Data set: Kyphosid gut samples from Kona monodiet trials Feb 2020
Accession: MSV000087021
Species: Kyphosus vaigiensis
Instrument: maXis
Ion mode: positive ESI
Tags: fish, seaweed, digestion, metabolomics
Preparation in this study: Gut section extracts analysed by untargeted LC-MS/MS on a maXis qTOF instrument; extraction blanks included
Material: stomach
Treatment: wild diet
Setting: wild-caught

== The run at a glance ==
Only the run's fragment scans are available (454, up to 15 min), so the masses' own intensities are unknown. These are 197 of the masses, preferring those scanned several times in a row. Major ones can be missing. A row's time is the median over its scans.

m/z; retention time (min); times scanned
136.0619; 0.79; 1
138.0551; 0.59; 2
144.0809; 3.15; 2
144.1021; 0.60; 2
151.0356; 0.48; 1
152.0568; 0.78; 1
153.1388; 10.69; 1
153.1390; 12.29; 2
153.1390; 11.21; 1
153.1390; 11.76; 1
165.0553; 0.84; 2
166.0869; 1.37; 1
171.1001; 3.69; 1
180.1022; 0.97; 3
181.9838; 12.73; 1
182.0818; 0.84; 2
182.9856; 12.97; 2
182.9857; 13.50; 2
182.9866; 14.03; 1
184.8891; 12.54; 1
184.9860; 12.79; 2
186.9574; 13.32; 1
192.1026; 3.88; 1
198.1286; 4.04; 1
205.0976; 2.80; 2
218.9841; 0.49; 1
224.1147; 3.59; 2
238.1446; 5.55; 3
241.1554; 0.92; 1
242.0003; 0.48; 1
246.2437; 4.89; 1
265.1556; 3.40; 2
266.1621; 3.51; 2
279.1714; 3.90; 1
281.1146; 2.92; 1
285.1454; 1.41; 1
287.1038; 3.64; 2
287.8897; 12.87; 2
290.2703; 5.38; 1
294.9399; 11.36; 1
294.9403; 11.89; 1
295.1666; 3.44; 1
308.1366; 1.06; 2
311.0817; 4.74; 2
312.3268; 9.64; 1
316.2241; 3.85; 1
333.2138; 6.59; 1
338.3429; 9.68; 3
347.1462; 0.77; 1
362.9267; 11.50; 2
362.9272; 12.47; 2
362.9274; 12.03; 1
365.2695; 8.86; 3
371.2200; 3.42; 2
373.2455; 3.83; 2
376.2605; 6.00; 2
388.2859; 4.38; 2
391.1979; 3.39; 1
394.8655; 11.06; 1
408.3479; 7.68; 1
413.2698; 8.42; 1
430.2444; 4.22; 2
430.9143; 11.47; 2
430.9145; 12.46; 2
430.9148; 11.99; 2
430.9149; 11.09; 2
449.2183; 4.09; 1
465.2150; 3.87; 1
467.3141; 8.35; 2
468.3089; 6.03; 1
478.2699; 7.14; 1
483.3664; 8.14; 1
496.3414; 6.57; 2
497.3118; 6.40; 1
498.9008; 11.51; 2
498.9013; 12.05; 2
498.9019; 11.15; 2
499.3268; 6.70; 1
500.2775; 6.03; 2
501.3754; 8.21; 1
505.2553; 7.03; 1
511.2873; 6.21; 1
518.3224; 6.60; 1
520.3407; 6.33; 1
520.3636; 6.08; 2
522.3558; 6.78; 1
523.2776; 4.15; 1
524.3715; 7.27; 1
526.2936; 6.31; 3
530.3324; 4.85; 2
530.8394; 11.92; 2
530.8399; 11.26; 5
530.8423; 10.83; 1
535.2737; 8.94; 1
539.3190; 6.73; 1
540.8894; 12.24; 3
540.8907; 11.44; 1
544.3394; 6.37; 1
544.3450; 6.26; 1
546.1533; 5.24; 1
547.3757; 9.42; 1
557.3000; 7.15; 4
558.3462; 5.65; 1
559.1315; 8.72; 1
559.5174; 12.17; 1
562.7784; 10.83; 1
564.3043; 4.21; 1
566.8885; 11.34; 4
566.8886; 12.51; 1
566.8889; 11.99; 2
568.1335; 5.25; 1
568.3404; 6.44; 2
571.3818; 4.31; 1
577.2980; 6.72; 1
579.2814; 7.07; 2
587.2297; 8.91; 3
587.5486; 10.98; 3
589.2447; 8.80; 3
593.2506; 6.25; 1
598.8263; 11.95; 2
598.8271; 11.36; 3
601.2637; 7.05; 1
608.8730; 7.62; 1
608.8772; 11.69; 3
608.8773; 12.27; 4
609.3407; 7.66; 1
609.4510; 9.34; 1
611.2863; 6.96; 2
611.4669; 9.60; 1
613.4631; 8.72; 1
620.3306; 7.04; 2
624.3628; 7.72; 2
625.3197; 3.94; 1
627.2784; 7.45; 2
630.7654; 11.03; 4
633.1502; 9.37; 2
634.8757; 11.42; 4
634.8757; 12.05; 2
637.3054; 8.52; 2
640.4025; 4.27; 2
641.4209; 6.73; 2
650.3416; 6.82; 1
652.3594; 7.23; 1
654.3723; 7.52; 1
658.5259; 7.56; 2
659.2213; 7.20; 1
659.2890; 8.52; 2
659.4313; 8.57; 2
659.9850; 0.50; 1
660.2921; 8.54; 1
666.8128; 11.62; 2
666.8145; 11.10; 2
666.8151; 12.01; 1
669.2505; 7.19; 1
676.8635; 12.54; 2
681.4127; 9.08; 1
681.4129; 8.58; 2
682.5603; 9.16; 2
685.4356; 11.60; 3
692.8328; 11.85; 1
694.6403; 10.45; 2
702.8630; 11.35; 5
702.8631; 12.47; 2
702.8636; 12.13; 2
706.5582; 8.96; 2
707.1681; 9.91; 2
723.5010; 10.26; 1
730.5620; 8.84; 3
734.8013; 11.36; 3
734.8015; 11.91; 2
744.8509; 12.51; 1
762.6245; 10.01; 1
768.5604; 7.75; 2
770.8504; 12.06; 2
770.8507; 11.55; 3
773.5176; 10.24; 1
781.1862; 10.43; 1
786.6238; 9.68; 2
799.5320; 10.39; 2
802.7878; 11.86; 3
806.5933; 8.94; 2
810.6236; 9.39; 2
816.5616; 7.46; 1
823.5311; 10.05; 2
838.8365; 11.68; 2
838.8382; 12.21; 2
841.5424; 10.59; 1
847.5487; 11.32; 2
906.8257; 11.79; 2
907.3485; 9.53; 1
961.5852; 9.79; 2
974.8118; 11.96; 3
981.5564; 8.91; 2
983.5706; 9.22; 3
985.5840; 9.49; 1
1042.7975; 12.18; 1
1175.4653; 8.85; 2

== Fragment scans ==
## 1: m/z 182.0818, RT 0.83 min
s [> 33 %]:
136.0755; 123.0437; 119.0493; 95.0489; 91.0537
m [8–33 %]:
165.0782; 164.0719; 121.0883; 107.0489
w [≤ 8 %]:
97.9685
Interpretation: [M+H]+ of C9H11NO3. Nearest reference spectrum Tyrosine, NC(Cc1ccc(O)cc1)C(=O)O; the fit is partial, so an isomer is as likely.
Peak assignments: m/z 136.0755 C8H10NO+ | m/z 123.0437 C7H7O2+ | m/z 119.0493 C8H7O+ | m/z 107.0489 C7H7O+ | m/z 95.0489 C6H7O+ | m/z 91.0537 C7H7+

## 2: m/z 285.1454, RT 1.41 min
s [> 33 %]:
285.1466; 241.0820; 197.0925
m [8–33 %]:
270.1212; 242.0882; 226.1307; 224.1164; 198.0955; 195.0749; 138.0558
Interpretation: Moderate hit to Palythene, CC=CNC1=C(OC)C(=NCC(=O)O)CC(O)(CO)C1; C13H20N2O5 as [M+H]+. The formula is firmer than the structure. Alternative with the same formula: CCC=NC1=C(OC)C(=NCC(=O)O)CC(O)(CO)C1.
Peak assignments: m/z 285.1466 precursor | m/z 241.0820 C10H13N2O5+ | m/z 197.0925 C9H13N2O3+ | m/z 138.0558 C7H8NO2+

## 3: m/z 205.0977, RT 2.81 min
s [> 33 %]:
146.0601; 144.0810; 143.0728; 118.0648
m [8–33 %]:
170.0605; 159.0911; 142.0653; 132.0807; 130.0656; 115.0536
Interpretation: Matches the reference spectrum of Tryptophan. Formula C11H12N2O2, ion [M+H]+, structure NC(Cc1c[nH]c2ccccc12)C(=O)O.
Peak assignments: m/z 170.0605 C11H8NO+ | m/z 159.0911 C10H11N2+ tryptophan immonium | m/z 146.0601 C9H8NO+ | m/z 144.0810 C10H10N+ | m/z 142.0653 C10H8N+ | m/z 132.0807 C9H10N+ | m/z 130.0656 C9H8N+ indolylmethyl (quinolinium) | m/z 118.0648 C8H8N+ | m/z 115.0536 C9H7+

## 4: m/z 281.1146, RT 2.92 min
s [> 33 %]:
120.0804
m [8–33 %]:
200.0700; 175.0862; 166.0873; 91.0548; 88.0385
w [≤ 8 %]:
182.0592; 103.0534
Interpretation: Level 2: Asp-Phe | C13H16N2O5 | [M+H]+ | NC(CC(=O)O)C(=O)NC(Cc1ccccc1)C(=O)O.
Peak assignments: m/z 200.0700 C12H10NO2+ | m/z 182.0592 C12H8NO+ | m/z 175.0862 C10H11N2O+ | m/z 166.0873 C9H12NO2+ | m/z 120.0804 C8H10N+ phenylalanine immonium | m/z 103.0534 C8H7+ | m/z 91.0548 C7H7+ benzyl/tropylium | m/z 88.0385 C3H6NO2+

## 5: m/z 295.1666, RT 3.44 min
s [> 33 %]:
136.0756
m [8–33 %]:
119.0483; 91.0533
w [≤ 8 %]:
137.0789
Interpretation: H-Tyr-Leu-OH, CC(C)CC(NC(=O)C(N)Cc1ccc(O)cc1)C(=O)O or a close isomer (C15H22N2O4, [M+H]+). (p = 0.95).
Peak assignments: m/z 136.0756 C8H10NO+ | m/z 119.0483 C8H7O+ | m/z 91.0533 C7H7+
Possible structures for C15H22N2O4 [M+H]+ (probability): H-Tyr-Leu-OH, CC(C)CC(NC(=O)C(N)Cc1ccc(O)cc1)C(=O)O 40% | H-Tyr-Ile-OH, CCC(C)C(NC(=O)C(N)Cc1ccc(O)cc1)C(=O)O 9% | other 51%

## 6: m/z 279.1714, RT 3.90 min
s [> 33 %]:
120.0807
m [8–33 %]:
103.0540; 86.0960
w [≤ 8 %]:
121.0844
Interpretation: Tentatively H-Phe-Leu-OH, CC(C)CC(NC(=O)C(N)Cc1ccccc1)C(=O)O or a related isomer (C15H22N2O3, [M+H]+). (p = 0.55). Likely class: Carboxylic acids and derivatives.
Peak assignments: m/z 120.0807 C8H10N+ | m/z 103.0540 C8H7+ | m/z 86.0960 C5H12N+

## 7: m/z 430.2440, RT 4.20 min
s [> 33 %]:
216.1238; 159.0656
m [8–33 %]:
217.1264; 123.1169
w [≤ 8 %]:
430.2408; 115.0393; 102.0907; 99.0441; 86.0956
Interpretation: Likely COC(=O)CCC(=O)OCCN1C(C)(C)CC(OC(=O)CCC(=O)OC)CC1(C)C (C21H35NO8, [M+H]+). (p = 0.78). Likely class: Carboxylic acids and derivatives.
Peak assignments: m/z 430.2408 precursor | m/z 216.1238 C10H18NO4+ | m/z 159.0656 C7H11O4+ | m/z 123.1169 C9H15+ | m/z 115.0393 C5H7O3+ | m/z 102.0907 C5H12NO+ | m/z 99.0441 C5H7O2+ | m/z 86.0956 C5H12N+
Possible structures for C21H35NO8 [M+H]+ (probability): COC(=O)CCC(=O)OCCN1C(C)(C)CC(OC(=O)CCC(=O)OC)CC1(C)C 78% | other 22%

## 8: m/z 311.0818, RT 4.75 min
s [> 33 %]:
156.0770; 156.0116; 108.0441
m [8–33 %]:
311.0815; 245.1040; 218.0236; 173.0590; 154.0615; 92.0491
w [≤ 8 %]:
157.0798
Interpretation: Likely Sulfadimethoxine, COc1cc(NS(=O)(=O)c2ccc(N)cc2)nc(OC)n1 (C12H14N4O4S, [M+H]+). (p = 0.79).
Peak assignments: m/z 311.0815 precursor | m/z 245.1040 C12H13N4O2+ | m/z 218.0236 C6H8N3O4S+ | m/z 156.0770 C6H10N3O2+ | m/z 156.0116 C6H6NO2S+ | m/z 154.0615 C6H8N3O2+ | m/z 108.0441 C6H6NO+ | m/z 92.0491 C6H6N+
Possible structures for C12H14N4O4S [M+H]+ (probability): Sulfadimethoxine, COc1cc(NS(=O)(=O)c2ccc(N)cc2)nc(OC)n1 79% | sulphamoprine, COc1cc(OC)nc(NS(=O)(=O)c2ccc(N)cc2)n1 9% | Sulfadoxine, COc1ncnc(NS(=O)(=O)c2ccc(N)cc2)c1OC 5% | other 7%

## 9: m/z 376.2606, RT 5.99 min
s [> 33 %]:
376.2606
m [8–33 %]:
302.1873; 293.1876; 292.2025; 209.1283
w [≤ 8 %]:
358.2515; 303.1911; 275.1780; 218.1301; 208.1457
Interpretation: Likely CC(C)(C)C(=O)Nc1cc(NC(=O)C(C)(C)C)cc(NC(=O)C(C)(C)C)c1 (C21H33N3O3, [M+H]+). (p = 0.70).
Peak assignments: m/z 376.2606 precursor | m/z 292.2025 C16H26N3O2+ | m/z 209.1283 C11H17N2O2+
Possible structures for C21H33N3O3 [M+H]+ (probability): CC(C)(C)C(=O)Nc1cc(NC(=O)C(C)(C)C)cc(NC(=O)C(C)(C)C)c1 70% | other 30%

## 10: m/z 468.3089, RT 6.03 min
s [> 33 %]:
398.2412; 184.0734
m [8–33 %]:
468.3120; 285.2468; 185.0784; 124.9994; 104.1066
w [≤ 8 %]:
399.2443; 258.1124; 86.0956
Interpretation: Lipid: LPC 14:0 (C22H46NO7P, [M+H]+).
Peak assignments: m/z 468.3120 precursor | m/z 184.0734 C5H15NO4P+ | m/z 124.9994 C2H6O4P+ | m/z 104.1066 C5H14NO+ | m/z 86.0956 C5H12N+

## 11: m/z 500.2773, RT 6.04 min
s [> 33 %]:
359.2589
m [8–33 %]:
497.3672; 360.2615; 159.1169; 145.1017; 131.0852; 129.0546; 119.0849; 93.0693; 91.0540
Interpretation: LPE 20:5, C25H42NO7P, [M+H]+; lysophosphatidylethanolamine by its class-specific fragments.
Peak assignments: m/z 359.2589 C23H35O3+ | m/z 159.1169 C12H15+ | m/z 145.1017 C11H13+ | m/z 131.0852 C10H11+ | m/z 129.0546 C6H9O3+ | m/z 119.0849 C9H11+ | m/z 93.0693 C7H9+ | m/z 91.0540 C7H7+

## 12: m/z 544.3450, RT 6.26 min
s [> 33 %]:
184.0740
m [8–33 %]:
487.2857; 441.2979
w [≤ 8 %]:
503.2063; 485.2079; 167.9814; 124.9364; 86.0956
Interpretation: Tentatively the lipid LPC 20:4 (C28H50NO7P, [M+H]+). (p = 0.51).
Peak assignments: m/z 86.0956 C5H12N+

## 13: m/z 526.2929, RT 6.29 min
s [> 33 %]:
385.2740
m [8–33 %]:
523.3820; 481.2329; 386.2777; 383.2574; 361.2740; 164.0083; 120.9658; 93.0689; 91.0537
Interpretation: Fragments are those of a lysophosphatidylethanolamine. Mass fits LPE 22:6, C27H44NO7P, as [M+H]+.
Peak assignments: m/z 481.2329 C25H38O7P+ | m/z 385.2740 C25H37O3+ | m/z 361.2740 C23H37O3+ | m/z 93.0689 C7H9+ | m/z 91.0537 C7H7+

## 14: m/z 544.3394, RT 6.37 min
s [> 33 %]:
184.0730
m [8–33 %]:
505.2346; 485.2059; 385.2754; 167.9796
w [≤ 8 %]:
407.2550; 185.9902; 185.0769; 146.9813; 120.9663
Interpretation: Likely the lipid LPC 20:4 or its isomer PC O-20:4 (C28H50NO7P, [M+H]+). (p = 0.72).
Peak assignments: m/z 385.2754 C25H37O3+ | m/z 184.0730 C5H15NO4P+

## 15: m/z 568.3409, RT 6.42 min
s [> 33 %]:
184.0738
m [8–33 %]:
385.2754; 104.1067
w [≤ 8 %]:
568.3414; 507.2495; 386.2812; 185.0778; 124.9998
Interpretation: lysophosphatidylcholine; LPC 22:6; C30H50NO7P; [M+H]+.
Peak assignments: m/z 568.3414 precursor | m/z 184.0738 C5H15NO4P+ | m/z 124.9998 C2H6O4P+ | m/z 104.1067 C5H14NO+

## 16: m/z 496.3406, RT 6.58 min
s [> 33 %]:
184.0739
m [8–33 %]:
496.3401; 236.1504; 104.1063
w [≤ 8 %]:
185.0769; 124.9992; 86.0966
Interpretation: Level 3: LPC 16:0 | C24H50NO7P | [M+H]+.
Peak assignments: m/z 496.3401 precursor | m/z 184.0739 C5H15NO4P+ | m/z 124.9992 C2H6O4P+ | m/z 104.1063 C5H14NO+ | m/z 86.0966 C5H12N+

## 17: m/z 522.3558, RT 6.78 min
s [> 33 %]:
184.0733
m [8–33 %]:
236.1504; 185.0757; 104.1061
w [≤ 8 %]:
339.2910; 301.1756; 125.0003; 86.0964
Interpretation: Fragments are those of a lysophosphatidylcholine. Mass fits LPC 18:1, C26H52NO7P, as [M+H]+. The chain is known only by its carbons and double bonds.
Peak assignments: m/z 301.1756 C12H30O6P+ | m/z 184.0733 C5H15NO4P+ | m/z 125.0003 C2H6O4P+ | m/z 104.1061 C5H14NO+ | m/z 86.0964 C5H12N+

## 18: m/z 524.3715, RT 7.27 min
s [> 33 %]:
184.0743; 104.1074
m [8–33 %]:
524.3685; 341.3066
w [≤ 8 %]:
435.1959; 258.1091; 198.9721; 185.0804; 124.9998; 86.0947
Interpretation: lysophosphatidylcholine; LPC 18:0; C26H54NO7P; [M+H]+.
Peak assignments: m/z 524.3685 precursor | m/z 258.1091 C8H21NO6P+ | m/z 124.9998 C2H6O4P+ | m/z 104.1074 C5H14NO+

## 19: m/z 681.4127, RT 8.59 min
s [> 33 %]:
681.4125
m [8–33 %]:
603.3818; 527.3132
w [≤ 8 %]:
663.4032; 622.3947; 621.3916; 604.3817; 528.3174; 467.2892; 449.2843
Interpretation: Likely Fucoxanthin, CC(=O)OC1CC(C)(C)C(=C=CC(C)=CC=CC(C)=CC=CC=C(C)C=CC=C(C)C(=O)CC23OC2(C)CC(O)CC3(C)C)C(C)(O)C1 (C42H58O6, [M+Na]+). (p = 0.80). Likely class: Prenol lipids.
Peak assignments: m/z 681.4125 precursor | m/z 663.4032 C42H56NaO5+ | m/z 621.3916 C40H54NaO4+ | m/z 467.2892 C31H40NaO2+
Possible structures for C42H58O6 [M+Na]+ (probability): Fucoxanthin, CC(=O)OC1CC(C)(C)C(=C=CC(C)=CC=CC(C)=CC=CC=C(C)C=CC=C(C)C(=O)CC23OC2(C)CC(O)CC3(C)C)C(C)(O)C1 80% | CC(=O)OC1CC(C)(C)C2(C=CC(C)=CC=CC(C)=CC=CC=C(C)C=CC=C(C)C(=O)CC34OC3(C)CC(O)CC4(C)C)OC2(C)C1 3% | other 17%

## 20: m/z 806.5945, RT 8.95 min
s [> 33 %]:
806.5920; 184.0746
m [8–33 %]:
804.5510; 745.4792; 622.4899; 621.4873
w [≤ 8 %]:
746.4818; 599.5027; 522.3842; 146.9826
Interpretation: Tentatively the lipid PC 35:1;O2 (C43H84NO10P, [M+H]+). (p = 0.62).
Peak assignments: m/z 806.5920 precursor | m/z 621.4873 C34H70O7P+ | m/z 184.0746 C12H10NO+

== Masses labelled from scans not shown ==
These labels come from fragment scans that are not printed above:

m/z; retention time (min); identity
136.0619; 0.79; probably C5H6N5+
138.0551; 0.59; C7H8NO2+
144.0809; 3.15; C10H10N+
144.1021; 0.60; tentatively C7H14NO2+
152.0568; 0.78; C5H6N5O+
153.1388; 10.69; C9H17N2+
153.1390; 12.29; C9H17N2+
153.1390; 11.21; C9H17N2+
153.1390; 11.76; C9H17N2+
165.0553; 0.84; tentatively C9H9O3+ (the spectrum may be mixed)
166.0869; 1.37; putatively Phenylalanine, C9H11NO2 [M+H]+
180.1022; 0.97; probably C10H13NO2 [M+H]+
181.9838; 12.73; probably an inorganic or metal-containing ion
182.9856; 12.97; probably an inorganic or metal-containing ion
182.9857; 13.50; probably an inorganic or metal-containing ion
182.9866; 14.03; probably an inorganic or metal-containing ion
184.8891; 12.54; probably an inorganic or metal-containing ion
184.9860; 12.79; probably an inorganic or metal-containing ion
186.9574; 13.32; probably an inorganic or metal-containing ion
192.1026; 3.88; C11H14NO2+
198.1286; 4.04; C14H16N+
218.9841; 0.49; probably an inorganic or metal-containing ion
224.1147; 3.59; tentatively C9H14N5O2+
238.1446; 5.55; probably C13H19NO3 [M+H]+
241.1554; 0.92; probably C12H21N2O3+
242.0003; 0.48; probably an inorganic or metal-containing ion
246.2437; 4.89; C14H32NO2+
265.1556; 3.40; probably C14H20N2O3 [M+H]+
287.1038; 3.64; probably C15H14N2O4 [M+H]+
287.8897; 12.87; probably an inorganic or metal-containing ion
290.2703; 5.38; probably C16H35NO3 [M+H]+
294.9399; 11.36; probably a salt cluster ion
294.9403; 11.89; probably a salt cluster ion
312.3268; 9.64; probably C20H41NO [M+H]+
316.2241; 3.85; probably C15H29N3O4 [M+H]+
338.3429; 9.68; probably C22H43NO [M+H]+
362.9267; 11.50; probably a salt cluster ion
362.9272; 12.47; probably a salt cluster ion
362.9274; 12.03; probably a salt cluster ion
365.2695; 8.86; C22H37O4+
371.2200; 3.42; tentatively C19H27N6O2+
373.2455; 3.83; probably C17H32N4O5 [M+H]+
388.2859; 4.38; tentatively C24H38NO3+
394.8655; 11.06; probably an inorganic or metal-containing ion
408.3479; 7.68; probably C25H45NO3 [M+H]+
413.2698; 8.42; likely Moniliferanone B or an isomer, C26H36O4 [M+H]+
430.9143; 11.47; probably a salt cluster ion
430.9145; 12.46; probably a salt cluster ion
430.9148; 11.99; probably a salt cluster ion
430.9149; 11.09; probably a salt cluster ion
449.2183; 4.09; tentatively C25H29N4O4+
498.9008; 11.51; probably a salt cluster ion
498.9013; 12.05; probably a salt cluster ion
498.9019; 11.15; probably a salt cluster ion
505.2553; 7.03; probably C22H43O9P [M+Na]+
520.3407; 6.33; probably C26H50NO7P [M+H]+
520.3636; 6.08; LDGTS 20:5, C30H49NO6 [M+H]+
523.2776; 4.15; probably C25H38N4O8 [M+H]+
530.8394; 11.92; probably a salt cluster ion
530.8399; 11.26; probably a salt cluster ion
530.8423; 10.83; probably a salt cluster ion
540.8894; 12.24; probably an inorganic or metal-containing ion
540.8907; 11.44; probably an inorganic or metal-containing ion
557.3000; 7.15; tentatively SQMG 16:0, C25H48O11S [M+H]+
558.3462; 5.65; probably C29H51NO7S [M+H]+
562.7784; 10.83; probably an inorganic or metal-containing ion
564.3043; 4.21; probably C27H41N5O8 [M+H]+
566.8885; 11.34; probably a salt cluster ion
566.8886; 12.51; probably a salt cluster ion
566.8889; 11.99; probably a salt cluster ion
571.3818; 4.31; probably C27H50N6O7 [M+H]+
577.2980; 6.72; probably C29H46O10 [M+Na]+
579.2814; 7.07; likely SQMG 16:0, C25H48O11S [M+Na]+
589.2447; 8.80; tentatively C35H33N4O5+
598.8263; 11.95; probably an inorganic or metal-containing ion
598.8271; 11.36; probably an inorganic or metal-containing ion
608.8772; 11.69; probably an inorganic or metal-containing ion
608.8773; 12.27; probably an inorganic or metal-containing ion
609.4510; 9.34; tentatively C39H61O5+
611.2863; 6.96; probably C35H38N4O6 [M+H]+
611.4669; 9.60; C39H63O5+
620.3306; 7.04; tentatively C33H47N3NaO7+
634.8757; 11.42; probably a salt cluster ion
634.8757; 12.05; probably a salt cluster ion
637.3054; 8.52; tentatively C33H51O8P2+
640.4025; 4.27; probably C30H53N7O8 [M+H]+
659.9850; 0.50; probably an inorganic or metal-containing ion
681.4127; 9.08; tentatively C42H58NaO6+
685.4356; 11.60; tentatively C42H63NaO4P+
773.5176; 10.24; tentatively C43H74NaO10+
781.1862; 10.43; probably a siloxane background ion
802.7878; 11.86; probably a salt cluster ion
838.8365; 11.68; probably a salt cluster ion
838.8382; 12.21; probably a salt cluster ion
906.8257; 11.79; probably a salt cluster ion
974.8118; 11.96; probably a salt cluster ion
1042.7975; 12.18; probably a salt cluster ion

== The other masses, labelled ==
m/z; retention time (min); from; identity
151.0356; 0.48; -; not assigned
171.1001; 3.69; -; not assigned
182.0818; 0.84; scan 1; tentatively Tyrosine or an isomer, C9H11NO3 [M+H]+
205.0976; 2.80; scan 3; putatively Tryptophan, C11H12N2O2 [M+H]+
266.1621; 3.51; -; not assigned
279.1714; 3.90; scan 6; tentatively H-Phe-Leu-OH or an isomer, C15H22N2O3 [M+H]+
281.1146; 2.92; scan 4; putatively Asp-Phe, C13H16N2O5 [M+H]+
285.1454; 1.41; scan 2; tentatively Palythene or an isomer, C13H20N2O5 [M+H]+
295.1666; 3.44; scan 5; H-Tyr-Leu-OH or an isomer, C15H22N2O4 [M+H]+
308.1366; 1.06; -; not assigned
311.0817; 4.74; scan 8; likely Sulfadimethoxine, C12H14N4O4S [M+H]+, often an added standard
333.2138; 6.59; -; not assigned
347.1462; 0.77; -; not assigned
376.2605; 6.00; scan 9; likely CC(C)(C)C(=O)Nc1cc(NC(=O)C(C)(C)C)cc(NC(=O)C(C)(C)C)c1, C21H33N3O3 [M+H]+, usually a lab contaminant
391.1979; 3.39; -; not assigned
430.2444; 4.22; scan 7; likely COC(=O)CCC(=O)OCCN1C(C)(C)CC(OC(=O)CCC(=O)OC)CC1(C)C, C21H35NO8 [M+H]+, usually a lab contaminant
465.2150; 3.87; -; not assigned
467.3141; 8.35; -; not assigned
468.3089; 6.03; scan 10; LPC 14:0, C22H46NO7P [M+H]+
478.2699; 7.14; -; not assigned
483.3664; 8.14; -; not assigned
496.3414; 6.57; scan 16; LPC 16:0, C24H50NO7P [M+H]+
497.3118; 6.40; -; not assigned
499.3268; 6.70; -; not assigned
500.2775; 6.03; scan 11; LPE 20:5, C25H42NO7P [M+H]+
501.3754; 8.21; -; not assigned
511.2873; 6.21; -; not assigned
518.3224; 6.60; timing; probably [M+Na]+ of the molecule that gives 496.3414 (LPC 16:0)
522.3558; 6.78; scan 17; LPC 18:1, C26H52NO7P [M+H]+
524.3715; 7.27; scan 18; LPC 18:0, C26H54NO7P [M+H]+
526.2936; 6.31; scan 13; LPE 22:6, C27H44NO7P [M+H]+
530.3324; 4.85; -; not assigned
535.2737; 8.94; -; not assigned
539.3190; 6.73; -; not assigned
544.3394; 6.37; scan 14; likely LPC 20:4 or its isomer PC O-20:4, C28H50NO7P [M+H]+
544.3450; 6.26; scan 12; tentatively LPC 20:4, C28H50NO7P [M+H]+
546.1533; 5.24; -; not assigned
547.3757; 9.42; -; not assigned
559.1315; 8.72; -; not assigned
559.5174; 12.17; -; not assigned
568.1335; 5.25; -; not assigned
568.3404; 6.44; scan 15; LPC 22:6, C30H50NO7P [M+H]+
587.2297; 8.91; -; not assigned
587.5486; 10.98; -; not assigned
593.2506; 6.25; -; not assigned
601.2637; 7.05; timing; probably [M+2Na-H]+ of the molecule that gives 579.2814 (likely SQMG 16:0)
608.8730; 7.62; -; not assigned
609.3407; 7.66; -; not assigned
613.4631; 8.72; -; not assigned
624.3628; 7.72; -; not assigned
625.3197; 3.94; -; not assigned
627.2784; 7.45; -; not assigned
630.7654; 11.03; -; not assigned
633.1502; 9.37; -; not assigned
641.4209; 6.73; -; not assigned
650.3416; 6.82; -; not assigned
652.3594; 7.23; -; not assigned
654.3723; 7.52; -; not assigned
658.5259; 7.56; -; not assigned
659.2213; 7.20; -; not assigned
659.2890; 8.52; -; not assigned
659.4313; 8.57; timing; probably [M+H]+ of the molecule that gives 681.4129 (likely Fucoxanthin)
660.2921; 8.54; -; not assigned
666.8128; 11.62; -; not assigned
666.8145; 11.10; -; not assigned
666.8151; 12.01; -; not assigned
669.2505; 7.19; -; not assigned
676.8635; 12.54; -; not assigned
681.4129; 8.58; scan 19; likely Fucoxanthin, C42H58O6 [M+Na]+
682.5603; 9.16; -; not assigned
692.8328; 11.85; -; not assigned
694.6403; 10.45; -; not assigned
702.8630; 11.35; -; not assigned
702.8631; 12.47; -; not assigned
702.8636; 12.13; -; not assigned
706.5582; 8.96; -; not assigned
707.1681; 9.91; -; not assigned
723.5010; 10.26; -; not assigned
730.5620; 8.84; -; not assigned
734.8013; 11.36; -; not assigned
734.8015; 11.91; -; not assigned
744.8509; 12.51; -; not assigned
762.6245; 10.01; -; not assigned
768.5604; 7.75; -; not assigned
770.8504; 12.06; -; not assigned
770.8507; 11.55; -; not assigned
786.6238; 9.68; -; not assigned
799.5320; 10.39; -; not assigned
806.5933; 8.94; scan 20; tentatively PC 35:1;O2, C43H84NO10P [M+H]+
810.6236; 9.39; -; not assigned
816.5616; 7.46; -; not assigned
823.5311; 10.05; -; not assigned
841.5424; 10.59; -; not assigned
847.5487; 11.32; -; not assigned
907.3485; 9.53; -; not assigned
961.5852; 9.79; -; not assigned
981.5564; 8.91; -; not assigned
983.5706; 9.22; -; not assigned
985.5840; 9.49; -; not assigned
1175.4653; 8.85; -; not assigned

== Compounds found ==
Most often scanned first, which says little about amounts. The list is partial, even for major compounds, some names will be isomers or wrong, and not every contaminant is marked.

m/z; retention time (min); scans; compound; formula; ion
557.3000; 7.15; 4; tentatively SQMG 16:0; C25H48O11S; [M+H]+
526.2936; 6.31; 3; LPE 22:6; C27H44NO7P; [M+H]+
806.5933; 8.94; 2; tentatively PC 35:1;O2; C43H84NO10P; [M+H]+
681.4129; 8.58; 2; likely Fucoxanthin; C42H58O6; [M+Na]+
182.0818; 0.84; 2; tentatively Tyrosine or an isomer; C9H11NO3; [M+H]+
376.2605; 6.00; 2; likely CC(C)(C)C(=O)Nc1cc(NC(=O)C(C)(C)C)cc(NC(=O)C(C)(C)C)c1, usually a lab contaminant; C21H33N3O3; [M+H]+
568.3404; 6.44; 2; LPC 22:6; C30H50NO7P; [M+H]+
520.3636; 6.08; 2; LDGTS 20:5; C30H49NO6; [M+H]+
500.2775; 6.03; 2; LPE 20:5; C25H42NO7P; [M+H]+
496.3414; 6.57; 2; LPC 16:0; C24H50NO7P; [M+H]+
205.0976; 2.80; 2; putatively Tryptophan; C11H12N2O2; [M+H]+
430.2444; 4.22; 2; likely COC(=O)CCC(=O)OCCN1C(C)(C)CC(OC(=O)CCC(=O)OC)CC1(C)C, usually a lab contaminant; C21H35NO8; [M+H]+
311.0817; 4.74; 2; likely Sulfadimethoxine, often an added standard; C12H14N4O4S; [M+H]+
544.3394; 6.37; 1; likely LPC 20:4 or its isomer PC O-20:4; C28H50NO7P; [M+H]+
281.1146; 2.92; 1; putatively Asp-Phe; C13H16N2O5; [M+H]+
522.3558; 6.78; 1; LPC 18:1; C26H52NO7P; [M+H]+
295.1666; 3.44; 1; H-Tyr-Leu-OH or an isomer; C15H22N2O4; [M+H]+
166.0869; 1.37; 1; putatively Phenylalanine; C9H11NO2; [M+H]+
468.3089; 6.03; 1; LPC 14:0; C22H46NO7P; [M+H]+
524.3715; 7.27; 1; LPC 18:0; C26H54NO7P; [M+H]+
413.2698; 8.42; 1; likely Moniliferanone B or an isomer; C26H36O4; [M+H]+
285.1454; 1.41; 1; tentatively Palythene or an isomer; C13H20N2O5; [M+H]+
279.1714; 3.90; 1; tentatively H-Phe-Leu-OH or an isomer; C15H22N2O3; [M+H]+
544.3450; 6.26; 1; tentatively LPC 20:4; C28H50NO7P; [M+H]+